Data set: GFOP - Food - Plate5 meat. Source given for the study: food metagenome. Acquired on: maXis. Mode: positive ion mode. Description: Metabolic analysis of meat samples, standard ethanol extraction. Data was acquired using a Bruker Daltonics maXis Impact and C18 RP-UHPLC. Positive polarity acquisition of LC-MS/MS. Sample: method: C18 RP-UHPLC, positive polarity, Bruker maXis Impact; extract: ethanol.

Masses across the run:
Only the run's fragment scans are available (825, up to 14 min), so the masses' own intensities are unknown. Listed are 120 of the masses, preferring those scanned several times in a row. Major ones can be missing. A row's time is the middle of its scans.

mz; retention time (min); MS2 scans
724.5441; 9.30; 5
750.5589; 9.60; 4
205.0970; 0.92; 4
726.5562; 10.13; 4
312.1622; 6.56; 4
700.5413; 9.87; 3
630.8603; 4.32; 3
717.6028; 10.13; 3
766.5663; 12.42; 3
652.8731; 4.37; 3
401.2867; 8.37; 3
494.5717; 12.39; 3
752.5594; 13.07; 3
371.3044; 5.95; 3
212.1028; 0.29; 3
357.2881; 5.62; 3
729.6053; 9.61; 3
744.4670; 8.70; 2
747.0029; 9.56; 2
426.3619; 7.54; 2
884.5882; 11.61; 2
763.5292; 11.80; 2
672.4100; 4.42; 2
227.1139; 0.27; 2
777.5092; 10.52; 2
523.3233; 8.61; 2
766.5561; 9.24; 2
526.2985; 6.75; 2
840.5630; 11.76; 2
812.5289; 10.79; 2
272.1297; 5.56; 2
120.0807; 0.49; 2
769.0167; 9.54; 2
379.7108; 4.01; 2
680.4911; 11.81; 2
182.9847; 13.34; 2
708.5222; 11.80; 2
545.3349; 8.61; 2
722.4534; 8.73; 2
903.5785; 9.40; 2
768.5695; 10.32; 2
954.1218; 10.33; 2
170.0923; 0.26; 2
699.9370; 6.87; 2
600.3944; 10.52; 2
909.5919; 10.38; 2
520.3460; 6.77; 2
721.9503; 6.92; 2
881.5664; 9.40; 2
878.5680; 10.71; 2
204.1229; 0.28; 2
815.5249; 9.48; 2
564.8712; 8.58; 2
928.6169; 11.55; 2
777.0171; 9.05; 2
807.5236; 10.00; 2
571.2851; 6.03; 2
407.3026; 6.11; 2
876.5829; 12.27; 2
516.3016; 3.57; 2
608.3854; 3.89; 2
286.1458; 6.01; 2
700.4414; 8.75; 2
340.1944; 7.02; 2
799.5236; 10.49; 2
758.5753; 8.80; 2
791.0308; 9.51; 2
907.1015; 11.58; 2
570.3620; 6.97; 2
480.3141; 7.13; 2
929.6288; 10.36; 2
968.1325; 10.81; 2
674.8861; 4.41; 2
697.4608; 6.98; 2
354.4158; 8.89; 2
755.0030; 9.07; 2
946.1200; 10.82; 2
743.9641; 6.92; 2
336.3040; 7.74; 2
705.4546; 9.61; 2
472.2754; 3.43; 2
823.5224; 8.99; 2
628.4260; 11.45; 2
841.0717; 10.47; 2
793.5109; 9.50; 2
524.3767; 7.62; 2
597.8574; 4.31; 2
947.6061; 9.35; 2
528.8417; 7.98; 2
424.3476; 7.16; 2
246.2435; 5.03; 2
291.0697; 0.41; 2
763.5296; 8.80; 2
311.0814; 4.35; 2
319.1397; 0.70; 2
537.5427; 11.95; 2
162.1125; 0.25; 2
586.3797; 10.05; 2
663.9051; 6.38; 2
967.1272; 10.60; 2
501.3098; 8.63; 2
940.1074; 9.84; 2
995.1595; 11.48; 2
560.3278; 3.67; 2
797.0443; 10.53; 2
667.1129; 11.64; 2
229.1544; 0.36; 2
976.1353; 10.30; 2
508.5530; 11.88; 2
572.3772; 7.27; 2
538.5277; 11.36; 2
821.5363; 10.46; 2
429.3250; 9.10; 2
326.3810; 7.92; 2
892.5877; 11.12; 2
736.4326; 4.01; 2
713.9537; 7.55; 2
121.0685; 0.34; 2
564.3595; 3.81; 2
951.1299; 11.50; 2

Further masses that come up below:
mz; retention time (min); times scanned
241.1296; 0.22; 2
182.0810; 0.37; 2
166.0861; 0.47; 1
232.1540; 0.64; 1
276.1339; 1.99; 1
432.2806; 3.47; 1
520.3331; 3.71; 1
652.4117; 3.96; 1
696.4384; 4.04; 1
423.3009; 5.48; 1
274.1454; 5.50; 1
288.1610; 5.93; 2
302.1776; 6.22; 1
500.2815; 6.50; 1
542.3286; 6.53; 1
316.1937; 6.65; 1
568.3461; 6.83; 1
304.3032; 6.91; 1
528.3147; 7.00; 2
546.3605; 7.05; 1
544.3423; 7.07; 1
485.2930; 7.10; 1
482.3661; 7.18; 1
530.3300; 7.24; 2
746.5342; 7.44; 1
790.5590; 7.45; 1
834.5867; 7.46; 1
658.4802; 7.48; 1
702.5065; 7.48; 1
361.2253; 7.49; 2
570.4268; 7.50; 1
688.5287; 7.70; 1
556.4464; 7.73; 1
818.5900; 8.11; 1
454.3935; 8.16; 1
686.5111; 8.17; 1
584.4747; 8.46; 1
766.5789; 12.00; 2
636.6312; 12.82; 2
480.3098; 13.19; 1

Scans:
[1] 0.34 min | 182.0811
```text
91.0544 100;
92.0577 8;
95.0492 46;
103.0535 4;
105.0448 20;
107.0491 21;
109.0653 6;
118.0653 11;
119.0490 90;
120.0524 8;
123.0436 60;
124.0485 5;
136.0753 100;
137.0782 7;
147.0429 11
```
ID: [M+H]+ of Tyrosine (C9H11NO3); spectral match. NC(Cc1ccc(O)cc1)C(=O)O. Compound class: Organic acids and derivatives > Carboxylic acids and derivatives.
Peak assignments:
147.0429: C9H7O2+ (loss of H2O + NH3)
136.0753: C8H10NO+ tyrosine immonium
123.0436: C7H7O2+ (loss of C2H5NO)
119.0490: C8H7O+ (loss of CH5NO2)
118.0653: C8H8N+ (loss of CH2O2 + H2O)
109.0653: C7H9O+ (loss of C2H3NO2)
107.0491: C7H7O+ hydroxybenzyl
103.0535: C8H7+ (loss of CH5NO3)
95.0492: C6H7O+ (loss of C3H5NO2)
91.0544: C7H7+ benzyl/tropylium

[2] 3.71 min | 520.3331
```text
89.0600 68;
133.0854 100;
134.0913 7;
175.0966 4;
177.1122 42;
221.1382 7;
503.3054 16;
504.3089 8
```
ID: C22H46O12, seen as [M+NH4]+. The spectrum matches undecaethylene glycol, OCCOCCOCCOCCOCCOCCOCCOCCOCCOCCOCCO (MSI level 2). Belongs to Organooxygen compounds.
Peak assignments:
503.3054: C22H47O12+ (loss of NH3)
221.1382: C10H21O5+
177.1122: C8H17O4+
175.0966: C8H15O4+
89.0600: C4H9O2+

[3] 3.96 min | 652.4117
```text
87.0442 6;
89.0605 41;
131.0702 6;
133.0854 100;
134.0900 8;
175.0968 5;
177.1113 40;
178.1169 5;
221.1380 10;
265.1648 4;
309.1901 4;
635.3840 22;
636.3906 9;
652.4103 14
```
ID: C28H58O15, [M+NH4]+: HO-PEG14-OH or an isomer (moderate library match). OCCOCCOCCOCCOCCOCCOCCOCCOCCOCCOCCOCCOCCOCCO.
Peak assignments:
652.4103: precursor
221.1380: C10H21O5+
177.1113: C8H17O4+
175.0968: C8H15O4+
131.0702: C6H11O3+
89.0605: C4H9O2+
87.0442: C4H7O2+

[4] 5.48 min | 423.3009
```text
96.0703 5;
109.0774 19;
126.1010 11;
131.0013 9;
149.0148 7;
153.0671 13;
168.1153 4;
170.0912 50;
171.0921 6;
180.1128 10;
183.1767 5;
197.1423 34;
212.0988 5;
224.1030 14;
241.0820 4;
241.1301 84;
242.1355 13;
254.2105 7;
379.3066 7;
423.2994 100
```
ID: [M+H]+ of C22H38N4O4; probably CCCCCCCCCCCC(=O)NCCC(=O)NC(Cc1cncn1C)C(=O)O or a near isomer. Likely class: Carboxylic acids and derivatives.
Peak assignments:
423.2994: precursor
379.3066: C21H39N4O2+ (loss of CO2)
254.2105: C15H28NO2+
241.1301: C10H17N4O3+
224.1030: C10H14N3O3+
180.1128: C9H14N3O+
170.0912: C7H12N3O2+
153.0671: C7H9N2O2+
109.0774: C6H9N2+

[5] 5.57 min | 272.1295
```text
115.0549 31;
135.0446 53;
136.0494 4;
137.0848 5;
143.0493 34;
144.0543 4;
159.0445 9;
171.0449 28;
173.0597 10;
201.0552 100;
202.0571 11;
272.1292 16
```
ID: [M+H]+ of Piperyline (C16H17NO3); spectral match. O=C(C=CC=Cc1ccc2c(c1)OCO2)N1CCCC1. Class: Benzodioxoles.
Peak assignments:
272.1292: precursor
201.0552: C12H9O3+ (loss of C4H9N)
173.0597: C11H9O2+ (loss of C5H9NO)
171.0449: C11H7O2+
159.0445: C10H7O2+
143.0493: C10H7O+
135.0446: C8H7O2+
115.0549: C9H7+

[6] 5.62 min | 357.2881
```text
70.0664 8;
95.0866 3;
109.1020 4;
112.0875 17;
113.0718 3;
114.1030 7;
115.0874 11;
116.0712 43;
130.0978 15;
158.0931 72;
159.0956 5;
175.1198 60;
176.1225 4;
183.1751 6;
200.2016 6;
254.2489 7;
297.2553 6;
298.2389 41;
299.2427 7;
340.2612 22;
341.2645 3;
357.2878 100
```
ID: C18H36N4O3, seen as [M+H]+. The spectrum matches Arg-C12:0, CCCCCCCCCCCC(=O)NC(CCCN=C(N)N)C(=O)O (MSI level 2). Chain, branch and double-bond positions are not determined. (Carboxylic acids and derivatives).
Peak assignments:
357.2878: precursor
340.2612: C18H34N3O3+ (loss of NH3)
298.2389: C17H32NO3+ (loss of CH5N3)
297.2553: C17H33N2O2+ (loss of CH4N2O)
254.2489: C16H32NO+
200.2016: C12H26NO+
183.1751: C12H23O+
175.1198: C6H15N4O2+
158.0931: C6H12N3O2+
130.0978: C5H12N3O+
116.0712: C5H10NO2+
115.0874: C5H11N2O+
114.1030: C5H12N3+
113.0718: C5H9N2O+
112.0875: C5H10N3+
109.1020: C8H13+
95.0866: C7H11+

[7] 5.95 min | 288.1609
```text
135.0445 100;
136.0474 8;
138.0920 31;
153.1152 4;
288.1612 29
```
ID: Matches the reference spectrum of Piperanine. Formula C17H21NO3, ion [M+H]+, structure O=C(C=CCCc1ccc2c(c1)OCO2)N1CCCCC1. Compound class: Organoheterocyclic compounds > Benzodioxoles.
Peak assignments:
288.1612: precursor
138.0920: C8H12NO+
135.0445: C8H7O2+ methylenedioxybenzyl or methoxybenzoyl

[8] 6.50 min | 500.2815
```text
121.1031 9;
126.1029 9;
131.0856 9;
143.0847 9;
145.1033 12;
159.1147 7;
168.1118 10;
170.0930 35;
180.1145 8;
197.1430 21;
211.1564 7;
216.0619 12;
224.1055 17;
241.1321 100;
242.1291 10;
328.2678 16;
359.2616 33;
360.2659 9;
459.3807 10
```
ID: Tentatively the lipid LPE 20:5 (C25H42NO7P, [M+H]+). A better scan would help confirm this.
Peak assignments:
359.2616: C23H35O3+
216.0619: C5H15NO6P+
170.0930: C5H17NO3P+
143.0847: C11H11+
131.0856: C10H11+

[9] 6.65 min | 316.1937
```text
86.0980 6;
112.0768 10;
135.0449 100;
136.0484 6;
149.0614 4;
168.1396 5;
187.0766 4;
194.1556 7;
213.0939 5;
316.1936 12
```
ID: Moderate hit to piperettine, O=C(CCCCC=Cc1ccc2c(c1)OCO2)N1CCCCC1; C19H25NO3 as [M+H]+. The formula is firmer than the structure. (Organoheterocyclic compounds / Benzodioxoles).
Peak assignments:
316.1936: precursor
194.1556: C12H20NO+
187.0766: C12H11O2+
135.0449: C8H7O2+
112.0768: C6H10NO+

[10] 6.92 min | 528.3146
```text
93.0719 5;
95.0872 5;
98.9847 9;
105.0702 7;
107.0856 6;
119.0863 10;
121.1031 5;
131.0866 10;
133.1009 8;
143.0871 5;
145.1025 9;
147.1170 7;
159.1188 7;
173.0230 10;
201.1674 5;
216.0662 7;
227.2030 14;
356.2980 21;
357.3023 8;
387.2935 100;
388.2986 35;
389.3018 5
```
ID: Tentatively the lipid LPE 22:5 (C27H46NO7P, [M+H]+). A better scan would help confirm this.
Peak assignments:
387.2935: C25H39O3+
356.2980: C24H38NO+
227.2030: C14H27O2+
216.0662: C12H10NO3+
147.1170: C11H15+
145.1025: C11H13+
143.0871: C11H11+
131.0866: C10H11+
119.0863: C9H11+
107.0856: C8H11+
105.0702: C8H9+
98.9847: H4O4P+

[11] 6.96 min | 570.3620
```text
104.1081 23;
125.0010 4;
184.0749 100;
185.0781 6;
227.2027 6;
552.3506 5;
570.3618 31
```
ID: Likely the lipid LPC 22:5 (C30H52NO7P, [M+H]+).
Peak assignments:
570.3618: precursor
552.3506: C30H51NO6P+ (loss of H2O)
227.2027: C14H27O2+
125.0010: C2H6O4P+
104.1081: C5H14NO+

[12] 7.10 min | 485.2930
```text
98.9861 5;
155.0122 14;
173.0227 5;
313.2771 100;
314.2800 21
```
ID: Tentatively the lipid LPG 16:0 (C22H45O9P, [M+H]+). A better scan would help confirm this.
Peak assignments:
313.2771: C19H37O3+

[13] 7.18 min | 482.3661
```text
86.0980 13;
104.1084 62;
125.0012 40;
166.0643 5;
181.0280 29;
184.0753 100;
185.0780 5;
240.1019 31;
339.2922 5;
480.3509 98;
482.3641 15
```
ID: Likely the lipid LPC O-16:0 (C24H52NO6P, [M+H]+).

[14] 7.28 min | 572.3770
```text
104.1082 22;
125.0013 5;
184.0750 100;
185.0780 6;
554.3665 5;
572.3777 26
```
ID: Tentatively the lipid LPC 22:4 (C30H54NO7P, [M+H]+).
Peak assignments:
572.3777: precursor
554.3665: C30H53NO6P+ (loss of H2O)
125.0013: C2H6O4P+
104.1082: C5H14NO+

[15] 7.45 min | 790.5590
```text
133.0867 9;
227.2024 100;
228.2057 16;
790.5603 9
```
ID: [M+NH4]+ of C38H76O15; probably CCCCCCCCCCCC(=O)OCCOCCOCCOCCOCCOCCOCCOCCOCCOCCOCCOCCOCCO or a near isomer. Likely class: Fatty Acyls.
Peak assignments:
790.5603: precursor
227.2024: C14H27O2+

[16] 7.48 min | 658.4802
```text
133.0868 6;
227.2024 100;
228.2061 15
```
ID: [M+NH4]+ of C32H64O12; probably CCCCCCCCCCCC(=O)OCCOCCOCCOCCOCCOCCOCCOCCOCCOCCO or a near isomer. Likely class: Fatty Acyls.
Peak assignments:
227.2024: C14H27O2+

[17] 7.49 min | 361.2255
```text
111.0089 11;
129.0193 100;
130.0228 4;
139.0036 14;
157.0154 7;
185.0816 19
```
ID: [M+H]+, C18H32O7, C(C(=O)OCCCC)C(O)(CC(=O)OCCCC)C(=O)OCCCC, Tributyl citrate [level 2]. (Organic acids and derivatives > Carboxylic acids and derivatives).
Peak assignments:
185.0816: C9H13O4+
129.0193: C5H5O4+
111.0089: C5H3O3+

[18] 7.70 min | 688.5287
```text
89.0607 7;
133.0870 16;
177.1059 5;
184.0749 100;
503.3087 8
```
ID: Lipid: PC O-30:2 (C38H74NO7P, [M+H]+).

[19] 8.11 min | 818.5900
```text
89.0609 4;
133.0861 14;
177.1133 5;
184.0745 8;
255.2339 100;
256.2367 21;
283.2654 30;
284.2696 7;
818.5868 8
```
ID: [M+NH4]+ of C40H80O15; probably CCCCCCCCCCCCCC(=O)OCCOCCOCCOCCOCCOCCOCCOCCOCCOCCOCCOCCOCCO or a near isomer. Likely class: Fatty Acyls.
Peak assignments:
818.5868: precursor
283.2654: C18H35O2+
255.2339: C16H31O2+
177.1133: C8H17O4+
89.0609: C4H9O2+

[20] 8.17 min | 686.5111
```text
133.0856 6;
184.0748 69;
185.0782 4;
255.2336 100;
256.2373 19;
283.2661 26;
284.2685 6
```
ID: Level 3: PC O-30:3 | C38H72NO7P | [M+H]+.
Peak assignments:
283.2661: C18H35O2+
255.2336: C16H31O2+

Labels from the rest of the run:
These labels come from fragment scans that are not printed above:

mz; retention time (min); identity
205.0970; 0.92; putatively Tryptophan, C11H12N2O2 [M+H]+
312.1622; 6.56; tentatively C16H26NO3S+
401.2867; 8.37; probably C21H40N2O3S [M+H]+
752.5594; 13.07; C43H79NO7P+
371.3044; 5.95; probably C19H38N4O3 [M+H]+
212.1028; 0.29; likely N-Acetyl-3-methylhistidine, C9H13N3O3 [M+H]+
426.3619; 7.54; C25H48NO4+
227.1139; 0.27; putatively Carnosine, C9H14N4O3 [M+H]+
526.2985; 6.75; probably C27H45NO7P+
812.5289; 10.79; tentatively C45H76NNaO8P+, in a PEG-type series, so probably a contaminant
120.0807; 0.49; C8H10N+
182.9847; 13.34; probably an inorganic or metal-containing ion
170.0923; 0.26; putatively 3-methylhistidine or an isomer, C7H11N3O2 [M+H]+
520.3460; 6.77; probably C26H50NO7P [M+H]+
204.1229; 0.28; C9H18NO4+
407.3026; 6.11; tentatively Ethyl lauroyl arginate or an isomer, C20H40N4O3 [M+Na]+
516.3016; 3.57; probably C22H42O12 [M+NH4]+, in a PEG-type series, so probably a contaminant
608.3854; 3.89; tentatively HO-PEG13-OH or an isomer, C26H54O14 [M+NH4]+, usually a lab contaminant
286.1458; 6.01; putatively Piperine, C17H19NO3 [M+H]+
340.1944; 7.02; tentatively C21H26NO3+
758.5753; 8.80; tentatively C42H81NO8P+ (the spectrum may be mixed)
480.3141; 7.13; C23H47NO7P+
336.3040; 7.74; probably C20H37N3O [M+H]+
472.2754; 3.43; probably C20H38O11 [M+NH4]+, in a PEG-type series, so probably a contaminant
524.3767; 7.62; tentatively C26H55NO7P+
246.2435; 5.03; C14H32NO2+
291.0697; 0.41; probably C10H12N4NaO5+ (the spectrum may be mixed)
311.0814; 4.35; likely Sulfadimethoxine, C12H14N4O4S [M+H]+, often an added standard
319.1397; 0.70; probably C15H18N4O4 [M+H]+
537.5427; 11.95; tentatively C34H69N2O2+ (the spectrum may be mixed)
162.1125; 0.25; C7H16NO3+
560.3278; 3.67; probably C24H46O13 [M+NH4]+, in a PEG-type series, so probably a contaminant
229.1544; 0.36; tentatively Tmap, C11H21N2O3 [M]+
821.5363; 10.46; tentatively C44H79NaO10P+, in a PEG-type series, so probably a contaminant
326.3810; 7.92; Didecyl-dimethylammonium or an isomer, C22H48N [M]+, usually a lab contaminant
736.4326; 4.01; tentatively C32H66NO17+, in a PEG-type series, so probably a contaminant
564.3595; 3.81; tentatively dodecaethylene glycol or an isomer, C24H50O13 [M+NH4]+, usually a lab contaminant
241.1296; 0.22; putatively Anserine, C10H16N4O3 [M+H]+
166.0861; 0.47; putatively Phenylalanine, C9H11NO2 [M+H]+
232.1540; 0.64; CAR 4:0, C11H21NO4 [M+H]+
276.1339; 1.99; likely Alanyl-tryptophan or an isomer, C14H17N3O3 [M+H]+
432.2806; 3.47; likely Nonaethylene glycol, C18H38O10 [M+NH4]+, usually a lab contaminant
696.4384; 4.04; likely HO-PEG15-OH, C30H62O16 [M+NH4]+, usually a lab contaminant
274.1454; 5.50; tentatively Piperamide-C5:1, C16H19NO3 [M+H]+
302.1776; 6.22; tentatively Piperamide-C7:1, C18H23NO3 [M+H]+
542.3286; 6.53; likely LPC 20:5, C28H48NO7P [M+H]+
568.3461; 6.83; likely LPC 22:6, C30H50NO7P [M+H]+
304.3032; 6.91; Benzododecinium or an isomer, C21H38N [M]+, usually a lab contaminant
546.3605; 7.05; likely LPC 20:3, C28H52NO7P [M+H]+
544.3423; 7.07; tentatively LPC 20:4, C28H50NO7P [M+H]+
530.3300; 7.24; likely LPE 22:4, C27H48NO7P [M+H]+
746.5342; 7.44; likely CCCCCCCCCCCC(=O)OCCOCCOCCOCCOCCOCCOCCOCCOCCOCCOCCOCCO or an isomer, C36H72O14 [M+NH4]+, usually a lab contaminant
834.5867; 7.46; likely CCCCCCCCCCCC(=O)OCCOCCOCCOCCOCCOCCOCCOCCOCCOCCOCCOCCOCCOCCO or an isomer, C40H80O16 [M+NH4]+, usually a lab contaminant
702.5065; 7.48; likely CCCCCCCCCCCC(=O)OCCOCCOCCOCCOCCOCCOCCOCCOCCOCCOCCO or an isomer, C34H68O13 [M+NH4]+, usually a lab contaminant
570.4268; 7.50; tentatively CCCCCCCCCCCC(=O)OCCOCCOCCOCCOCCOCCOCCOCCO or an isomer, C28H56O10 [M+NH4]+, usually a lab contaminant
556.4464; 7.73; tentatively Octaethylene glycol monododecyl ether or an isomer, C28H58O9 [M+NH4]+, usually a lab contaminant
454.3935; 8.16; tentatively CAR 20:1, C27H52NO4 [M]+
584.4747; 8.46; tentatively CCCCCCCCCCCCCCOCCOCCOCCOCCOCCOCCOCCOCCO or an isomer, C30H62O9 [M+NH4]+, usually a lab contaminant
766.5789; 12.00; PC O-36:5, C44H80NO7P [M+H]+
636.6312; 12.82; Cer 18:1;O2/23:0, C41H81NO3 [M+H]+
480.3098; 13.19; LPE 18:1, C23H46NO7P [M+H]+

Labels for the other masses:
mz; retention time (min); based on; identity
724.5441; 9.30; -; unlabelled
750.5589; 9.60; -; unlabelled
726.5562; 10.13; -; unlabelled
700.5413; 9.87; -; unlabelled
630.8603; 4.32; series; probably a PEG-type polymer or detergent, in a series 44.026 Da apart in neutral mass
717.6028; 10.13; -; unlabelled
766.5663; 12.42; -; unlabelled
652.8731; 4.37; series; probably a PEG-type polymer or detergent, in a series 44.026 Da apart in neutral mass
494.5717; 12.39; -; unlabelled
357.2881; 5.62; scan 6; putatively Arg-C12:0 or an isomer, C18H36N4O3 [M+H]+
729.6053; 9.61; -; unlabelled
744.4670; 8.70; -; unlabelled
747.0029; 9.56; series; probably a PEG-type polymer or detergent, in a series 44.026 Da apart in neutral mass
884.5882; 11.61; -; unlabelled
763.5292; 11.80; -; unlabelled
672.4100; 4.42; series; probably a PEG-type polymer or detergent, in a series 44.026 Da apart in neutral mass
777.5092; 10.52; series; probably a PEG-type polymer or detergent, in a series 44.026 Da apart in neutral mass
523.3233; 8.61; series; probably a PEG-type polymer or detergent, in a series 44.026 Da apart in neutral mass
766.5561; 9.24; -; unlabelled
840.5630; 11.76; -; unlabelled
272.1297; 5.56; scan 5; putatively Piperyline, C16H17NO3 [M+H]+
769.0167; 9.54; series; probably a PEG-type polymer or detergent, in a series 44.026 Da apart in neutral mass
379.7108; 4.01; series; probably a PEG-type polymer or detergent, in a series 44.026 Da apart in neutral mass
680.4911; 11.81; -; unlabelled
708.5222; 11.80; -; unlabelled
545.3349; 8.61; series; probably a PEG-type polymer or detergent, in a series 44.026 Da apart in neutral mass
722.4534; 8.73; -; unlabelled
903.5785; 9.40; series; probably a PEG-type polymer or detergent, in a series 44.026 Da apart in neutral mass
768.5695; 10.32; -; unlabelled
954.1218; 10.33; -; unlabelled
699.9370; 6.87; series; probably a PEG-type polymer or detergent, in a series 44.026 Da apart in neutral mass
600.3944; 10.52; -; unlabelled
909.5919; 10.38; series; probably a PEG-type polymer or detergent, in a series 44.026 Da apart in neutral mass
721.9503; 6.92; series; probably a PEG-type polymer or detergent, in a series 44.026 Da apart in neutral mass
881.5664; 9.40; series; probably a PEG-type polymer or detergent, in a series 44.026 Da apart in neutral mass
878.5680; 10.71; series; probably a PEG-type polymer or detergent, in a series 44.026 Da apart in neutral mass
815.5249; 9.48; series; probably a PEG-type polymer or detergent, in a series 44.026 Da apart in neutral mass
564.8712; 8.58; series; probably a PEG-type polymer or detergent, in a series 44.026 Da apart in neutral mass
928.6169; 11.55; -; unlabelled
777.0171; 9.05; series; probably a PEG-type polymer or detergent, in a series 44.026 Da apart in neutral mass
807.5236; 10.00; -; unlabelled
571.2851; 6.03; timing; probably [2M+H]+ of the molecule that gives 286.1458 (putatively Piperine)
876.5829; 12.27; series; probably a PEG-type polymer or detergent, in a series 44.026 Da apart in neutral mass
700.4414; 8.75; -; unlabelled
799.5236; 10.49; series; probably a PEG-type polymer or detergent, in a series 44.026 Da apart in neutral mass
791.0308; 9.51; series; probably a PEG-type polymer or detergent, in a series 44.026 Da apart in neutral mass
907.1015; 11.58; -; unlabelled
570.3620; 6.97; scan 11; likely LPC 22:5, C30H52NO7P [M+H]+
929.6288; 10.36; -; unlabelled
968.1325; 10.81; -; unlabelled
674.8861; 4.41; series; probably a PEG-type polymer or detergent, in a series 44.026 Da apart in neutral mass
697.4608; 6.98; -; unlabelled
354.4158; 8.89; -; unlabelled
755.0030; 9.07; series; probably a PEG-type polymer or detergent, in a series 44.026 Da apart in neutral mass
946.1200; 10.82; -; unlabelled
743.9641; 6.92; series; probably a PEG-type polymer or detergent, in a series 44.026 Da apart in neutral mass
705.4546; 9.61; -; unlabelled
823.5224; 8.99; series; probably a PEG-type polymer or detergent, in a series 44.026 Da apart in neutral mass
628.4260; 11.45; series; probably a PEG-type polymer or detergent, in a series 44.026 Da apart in neutral mass
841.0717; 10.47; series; probably a PEG-type polymer or detergent, in a series 44.026 Da apart in neutral mass
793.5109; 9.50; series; probably a PEG-type polymer or detergent, in a series 44.026 Da apart in neutral mass
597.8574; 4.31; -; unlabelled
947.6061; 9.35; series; probably a PEG-type polymer or detergent, in a series 44.026 Da apart in neutral mass
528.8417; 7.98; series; probably a PEG-type polymer or detergent, in a series 44.026 Da apart in neutral mass
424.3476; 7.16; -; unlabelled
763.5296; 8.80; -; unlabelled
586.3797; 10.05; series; probably a PEG-type polymer or detergent, in a series 44.026 Da apart in neutral mass
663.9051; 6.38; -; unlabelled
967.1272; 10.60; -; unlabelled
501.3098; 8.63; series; probably a PEG-type polymer or detergent, in a series 44.026 Da apart in neutral mass
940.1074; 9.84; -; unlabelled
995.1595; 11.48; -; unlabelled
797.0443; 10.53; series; probably a PEG-type polymer or detergent, in a series 44.026 Da apart in neutral mass
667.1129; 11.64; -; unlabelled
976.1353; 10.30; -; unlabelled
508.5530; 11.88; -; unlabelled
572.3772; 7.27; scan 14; tentatively LPC 22:4, C30H54NO7P [M+H]+
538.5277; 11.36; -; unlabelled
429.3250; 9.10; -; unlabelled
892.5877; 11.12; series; probably a PEG-type polymer or detergent, in a series 44.026 Da apart in neutral mass
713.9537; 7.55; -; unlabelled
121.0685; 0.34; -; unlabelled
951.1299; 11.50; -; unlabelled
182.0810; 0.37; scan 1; putatively Tyrosine, C9H11NO3 [M+H]+
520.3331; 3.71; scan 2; putatively undecaethylene glycol, C22H46O12 [M+NH4]+, usually a lab contaminant
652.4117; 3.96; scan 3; tentatively HO-PEG14-OH or an isomer, C28H58O15 [M+NH4]+, usually a lab contaminant
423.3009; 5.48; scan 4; likely CCCCCCCCCCCC(=O)NCCC(=O)NC(Cc1cncn1C)C(=O)O or an isomer, C22H38N4O4 [M+H]+
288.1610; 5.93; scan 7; putatively Piperanine, C17H21NO3 [M+H]+
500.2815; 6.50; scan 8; tentatively LPE 20:5, C25H42NO7P [M+H]+
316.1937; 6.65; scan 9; tentatively piperettine or an isomer, C19H25NO3 [M+H]+
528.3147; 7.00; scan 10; tentatively LPE 22:5, C27H46NO7P [M+H]+
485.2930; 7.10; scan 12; tentatively LPG 16:0, C22H45O9P [M+H]+
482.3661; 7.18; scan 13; likely LPC O-16:0, C24H52NO6P [M+H]+
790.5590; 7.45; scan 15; likely CCCCCCCCCCCC(=O)OCCOCCOCCOCCOCCOCCOCCOCCOCCOCCOCCOCCOCCO or an isomer, C38H76O15 [M+NH4]+, usually a lab contaminant
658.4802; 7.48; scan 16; likely CCCCCCCCCCCC(=O)OCCOCCOCCOCCOCCOCCOCCOCCOCCOCCO or an isomer, C32H64O12 [M+NH4]+, usually a lab contaminant
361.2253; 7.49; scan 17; putatively Tributyl citrate, C18H32O7 [M+H]+, usually a lab contaminant
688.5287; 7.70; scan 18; PC O-30:2, C38H74NO7P [M+H]+
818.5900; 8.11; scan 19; likely CCCCCCCCCCCCCC(=O)OCCOCCOCCOCCOCCOCCOCCOCCOCCOCCOCCOCCOCCO or an isomer, C40H80O15 [M+NH4]+, usually a lab contaminant
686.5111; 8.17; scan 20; PC O-30:3, C38H72NO7P [M+H]+

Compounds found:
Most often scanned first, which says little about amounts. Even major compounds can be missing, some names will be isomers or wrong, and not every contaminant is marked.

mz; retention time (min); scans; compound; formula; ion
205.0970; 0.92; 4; putatively Tryptophan; C11H12N2O2; [M+H]+
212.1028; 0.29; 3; likely N-Acetyl-3-methylhistidine; C9H13N3O3; [M+H]+
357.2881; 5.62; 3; putatively Arg-C12:0 or an isomer; C18H36N4O3; [M+H]+
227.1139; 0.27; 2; putatively Carnosine; C9H14N4O3; [M+H]+
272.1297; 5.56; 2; putatively Piperyline; C16H17NO3; [M+H]+
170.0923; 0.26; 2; putatively 3-methylhistidine or an isomer; C7H11N3O2; [M+H]+
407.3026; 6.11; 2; tentatively Ethyl lauroyl arginate or an isomer; C20H40N4O3; [M+Na]+
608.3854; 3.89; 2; tentatively HO-PEG13-OH or an isomer, usually a lab contaminant; C26H54O14; [M+NH4]+
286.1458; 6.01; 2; putatively Piperine; C17H19NO3; [M+H]+
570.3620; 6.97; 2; likely LPC 22:5; C30H52NO7P; [M+H]+
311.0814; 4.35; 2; likely Sulfadimethoxine, often an added standard; C12H14N4O4S; [M+H]+
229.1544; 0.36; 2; tentatively Tmap; C11H21N2O3; [M]+
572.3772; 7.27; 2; tentatively LPC 22:4; C30H54NO7P; [M+H]+
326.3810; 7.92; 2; Didecyl-dimethylammonium or an isomer, usually a lab contaminant; C22H48N; [M]+
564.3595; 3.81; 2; tentatively dodecaethylene glycol or an isomer, usually a lab contaminant; C24H50O13; [M+NH4]+
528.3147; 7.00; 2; tentatively LPE 22:5; C27H46NO7P; [M+H]+
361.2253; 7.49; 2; putatively Tributyl citrate, usually a lab contaminant; C18H32O7; [M+H]+
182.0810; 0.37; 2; putatively Tyrosine; C9H11NO3; [M+H]+
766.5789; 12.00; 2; PC O-36:5; C44H80NO7P; [M+H]+
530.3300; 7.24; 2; likely LPE 22:4; C27H48NO7P; [M+H]+
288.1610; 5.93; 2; putatively Piperanine; C17H21NO3; [M+H]+
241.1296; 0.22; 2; putatively Anserine; C10H16N4O3; [M+H]+
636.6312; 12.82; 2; Cer 18:1;O2/23:0; C41H81NO3; [M+H]+
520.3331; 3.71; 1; putatively undecaethylene glycol, usually a lab contaminant; C22H46O12; [M+NH4]+
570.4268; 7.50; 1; tentatively CCCCCCCCCCCC(=O)OCCOCCOCCOCCOCCOCCOCCOCCO or an isomer, usually a lab contaminant; C28H56O10; [M+NH4]+
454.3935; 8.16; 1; tentatively CAR 20:1; C27H52NO4; [M]+
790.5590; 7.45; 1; likely CCCCCCCCCCCC(=O)OCCOCCOCCOCCOCCOCCOCCOCCOCCOCCOCCOCCOCCO or an isomer, usually a lab contaminant; C38H76O15; [M+NH4]+
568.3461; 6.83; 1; likely LPC 22:6; C30H50NO7P; [M+H]+
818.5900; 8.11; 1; likely CCCCCCCCCCCCCC(=O)OCCOCCOCCOCCOCCOCCOCCOCCOCCOCCOCCOCCOCCO or an isomer, usually a lab contaminant; C40H80O15; [M+NH4]+
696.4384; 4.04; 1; likely HO-PEG15-OH, usually a lab contaminant; C30H62O16; [M+NH4]+
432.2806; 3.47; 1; likely Nonaethylene glycol, usually a lab contaminant; C18H38O10; [M+NH4]+
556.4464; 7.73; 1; tentatively Octaethylene glycol monododecyl ether or an isomer, usually a lab contaminant; C28H58O9; [M+NH4]+
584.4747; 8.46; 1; tentatively CCCCCCCCCCCCCCOCCOCCOCCOCCOCCOCCOCCOCCO or an isomer, usually a lab contaminant; C30H62O9; [M+NH4]+
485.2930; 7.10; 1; tentatively LPG 16:0; C22H45O9P; [M+H]+
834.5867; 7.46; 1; likely CCCCCCCCCCCC(=O)OCCOCCOCCOCCOCCOCCOCCOCCOCCOCCOCCOCCOCCOCCO or an isomer, usually a lab contaminant; C40H80O16; [M+NH4]+
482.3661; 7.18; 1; likely LPC O-16:0; C24H52NO6P; [M+H]+
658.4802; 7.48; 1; likely CCCCCCCCCCCC(=O)OCCOCCOCCOCCOCCOCCOCCOCCOCCOCCO or an isomer, usually a lab contaminant; C32H64O12; [M+NH4]+
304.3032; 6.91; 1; Benzododecinium or an isomer, usually a lab contaminant; C21H38N; [M]+
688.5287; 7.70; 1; PC O-30:2; C38H74NO7P; [M+H]+
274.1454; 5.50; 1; tentatively Piperamide-C5:1; C16H19NO3; [M+H]+
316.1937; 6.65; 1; tentatively piperettine or an isomer; C19H25NO3; [M+H]+
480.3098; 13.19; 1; LPE 18:1; C23H46NO7P; [M+H]+
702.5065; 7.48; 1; likely CCCCCCCCCCCC(=O)OCCOCCOCCOCCOCCOCCOCCOCCOCCOCCOCCO or an isomer, usually a lab contaminant; C34H68O13; [M+NH4]+
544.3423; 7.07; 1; tentatively LPC 20:4; C28H50NO7P; [M+H]+
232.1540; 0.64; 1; CAR 4:0; C11H21NO4; [M+H]+
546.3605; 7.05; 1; likely LPC 20:3; C28H52NO7P; [M+H]+
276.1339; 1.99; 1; likely Alanyl-tryptophan or an isomer; C14H17N3O3; [M+H]+
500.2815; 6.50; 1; tentatively LPE 20:5; C25H42NO7P; [M+H]+
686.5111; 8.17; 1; PC O-30:3; C38H72NO7P; [M+H]+
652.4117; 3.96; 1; tentatively HO-PEG14-OH or an isomer, usually a lab contaminant; C28H58O15; [M+NH4]+
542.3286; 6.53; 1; likely LPC 20:5; C28H48NO7P; [M+H]+
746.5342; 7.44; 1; likely CCCCCCCCCCCC(=O)OCCOCCOCCOCCOCCOCCOCCOCCOCCOCCOCCOCCO or an isomer, usually a lab contaminant; C36H72O14; [M+NH4]+
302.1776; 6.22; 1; tentatively Piperamide-C7:1; C18H23NO3; [M+H]+
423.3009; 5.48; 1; likely CCCCCCCCCCCC(=O)NCCC(=O)NC(Cc1cncn1C)C(=O)O or an isomer; C22H38N4O4; [M+H]+
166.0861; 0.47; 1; putatively Phenylalanine; C9H11NO2; [M+H]+